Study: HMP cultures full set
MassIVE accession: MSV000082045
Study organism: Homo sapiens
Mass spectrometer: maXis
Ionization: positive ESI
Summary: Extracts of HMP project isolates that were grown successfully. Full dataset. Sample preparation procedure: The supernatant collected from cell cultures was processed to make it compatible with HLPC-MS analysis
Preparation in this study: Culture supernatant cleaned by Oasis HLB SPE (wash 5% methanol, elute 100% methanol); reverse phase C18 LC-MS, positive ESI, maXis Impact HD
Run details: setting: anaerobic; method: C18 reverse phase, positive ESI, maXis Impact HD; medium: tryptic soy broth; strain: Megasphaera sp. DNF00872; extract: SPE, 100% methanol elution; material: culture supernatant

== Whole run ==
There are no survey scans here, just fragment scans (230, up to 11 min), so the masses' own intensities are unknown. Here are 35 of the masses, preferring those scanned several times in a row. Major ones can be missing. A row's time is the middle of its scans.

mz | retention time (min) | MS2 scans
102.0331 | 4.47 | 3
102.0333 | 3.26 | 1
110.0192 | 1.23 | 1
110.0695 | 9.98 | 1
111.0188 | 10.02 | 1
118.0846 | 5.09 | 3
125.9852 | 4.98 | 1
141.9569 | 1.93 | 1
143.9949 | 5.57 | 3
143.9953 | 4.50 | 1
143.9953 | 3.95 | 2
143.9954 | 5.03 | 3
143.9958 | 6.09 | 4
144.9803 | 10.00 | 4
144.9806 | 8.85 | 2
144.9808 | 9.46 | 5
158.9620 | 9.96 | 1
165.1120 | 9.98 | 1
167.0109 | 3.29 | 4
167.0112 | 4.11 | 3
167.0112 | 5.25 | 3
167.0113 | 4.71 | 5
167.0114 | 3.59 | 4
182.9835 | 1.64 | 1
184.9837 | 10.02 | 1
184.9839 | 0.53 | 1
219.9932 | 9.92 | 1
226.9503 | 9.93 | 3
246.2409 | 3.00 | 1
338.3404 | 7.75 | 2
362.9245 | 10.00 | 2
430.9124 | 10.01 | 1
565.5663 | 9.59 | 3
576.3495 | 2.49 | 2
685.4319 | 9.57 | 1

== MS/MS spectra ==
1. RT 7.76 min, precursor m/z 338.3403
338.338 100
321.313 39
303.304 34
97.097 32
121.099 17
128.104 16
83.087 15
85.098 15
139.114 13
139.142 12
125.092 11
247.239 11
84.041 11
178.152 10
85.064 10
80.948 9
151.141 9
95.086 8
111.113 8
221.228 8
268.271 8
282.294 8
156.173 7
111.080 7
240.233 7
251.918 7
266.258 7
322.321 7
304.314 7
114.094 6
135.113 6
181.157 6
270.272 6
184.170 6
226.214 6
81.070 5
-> Likely the lipid FA 22:1 amide (C22H43NO, [M+H]+).

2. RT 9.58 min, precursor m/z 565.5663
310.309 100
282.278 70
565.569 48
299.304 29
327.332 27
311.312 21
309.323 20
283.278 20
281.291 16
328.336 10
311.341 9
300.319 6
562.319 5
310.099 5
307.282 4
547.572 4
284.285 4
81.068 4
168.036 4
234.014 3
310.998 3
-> Likely N-[2-(hexadecanoylamino)ethyl]octadecanamide, CCCCCCCCCCCCCCCCCC(=O)NCCNC(=O)CCCCCCCCCCCCCCC or a close isomer (C36H72N2O2, [M+H]+). Confidence 0.74. Likely class: Fatty Acyls. A better scan would help confirm this.
Peaks:
- 282.278 C18H36NO+
- 299.304 C18H39N2O+
- 310.309 C20H40NO+
- 311.341 C20H43N2+
- 565.569 C36H73N2O2+ precursor

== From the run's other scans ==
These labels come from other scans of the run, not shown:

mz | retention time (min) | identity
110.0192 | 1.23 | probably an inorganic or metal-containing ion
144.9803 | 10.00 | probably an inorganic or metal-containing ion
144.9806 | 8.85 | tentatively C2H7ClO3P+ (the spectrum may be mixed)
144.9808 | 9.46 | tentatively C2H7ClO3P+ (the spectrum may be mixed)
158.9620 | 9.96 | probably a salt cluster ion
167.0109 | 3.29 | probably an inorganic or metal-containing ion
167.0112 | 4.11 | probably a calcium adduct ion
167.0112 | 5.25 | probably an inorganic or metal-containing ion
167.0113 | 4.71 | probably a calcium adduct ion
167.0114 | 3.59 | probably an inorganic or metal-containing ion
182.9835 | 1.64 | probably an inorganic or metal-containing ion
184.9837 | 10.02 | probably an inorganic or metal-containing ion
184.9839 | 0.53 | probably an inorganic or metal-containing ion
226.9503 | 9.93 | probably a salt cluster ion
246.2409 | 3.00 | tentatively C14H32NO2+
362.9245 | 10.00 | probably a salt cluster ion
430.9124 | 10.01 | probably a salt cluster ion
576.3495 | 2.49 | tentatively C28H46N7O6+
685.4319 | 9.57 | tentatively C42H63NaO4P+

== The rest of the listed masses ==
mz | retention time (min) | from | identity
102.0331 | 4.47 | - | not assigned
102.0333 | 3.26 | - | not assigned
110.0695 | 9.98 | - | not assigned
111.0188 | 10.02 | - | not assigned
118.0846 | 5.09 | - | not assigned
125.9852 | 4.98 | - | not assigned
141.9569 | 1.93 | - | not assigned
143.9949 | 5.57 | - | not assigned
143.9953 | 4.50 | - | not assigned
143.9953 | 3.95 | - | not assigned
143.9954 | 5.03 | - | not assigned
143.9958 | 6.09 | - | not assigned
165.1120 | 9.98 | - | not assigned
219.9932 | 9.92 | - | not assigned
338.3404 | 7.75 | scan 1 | likely FA 22:1 amide, C22H43NO [M+H]+, usually a lab contaminant
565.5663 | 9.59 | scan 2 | likely N-[2-(hexadecanoylamino)ethyl]octadecanamide or an isomer, C36H72N2O2 [M+H]+, usually a lab contaminant

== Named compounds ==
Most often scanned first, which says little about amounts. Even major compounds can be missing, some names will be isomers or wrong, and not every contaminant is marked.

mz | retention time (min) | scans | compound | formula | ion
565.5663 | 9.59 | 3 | likely N-[2-(hexadecanoylamino)ethyl]octadecanamide or an isomer, usually a lab contaminant | C36H72N2O2 | [M+H]+
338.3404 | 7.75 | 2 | likely FA 22:1 amide, usually a lab contaminant | C22H43NO | [M+H]+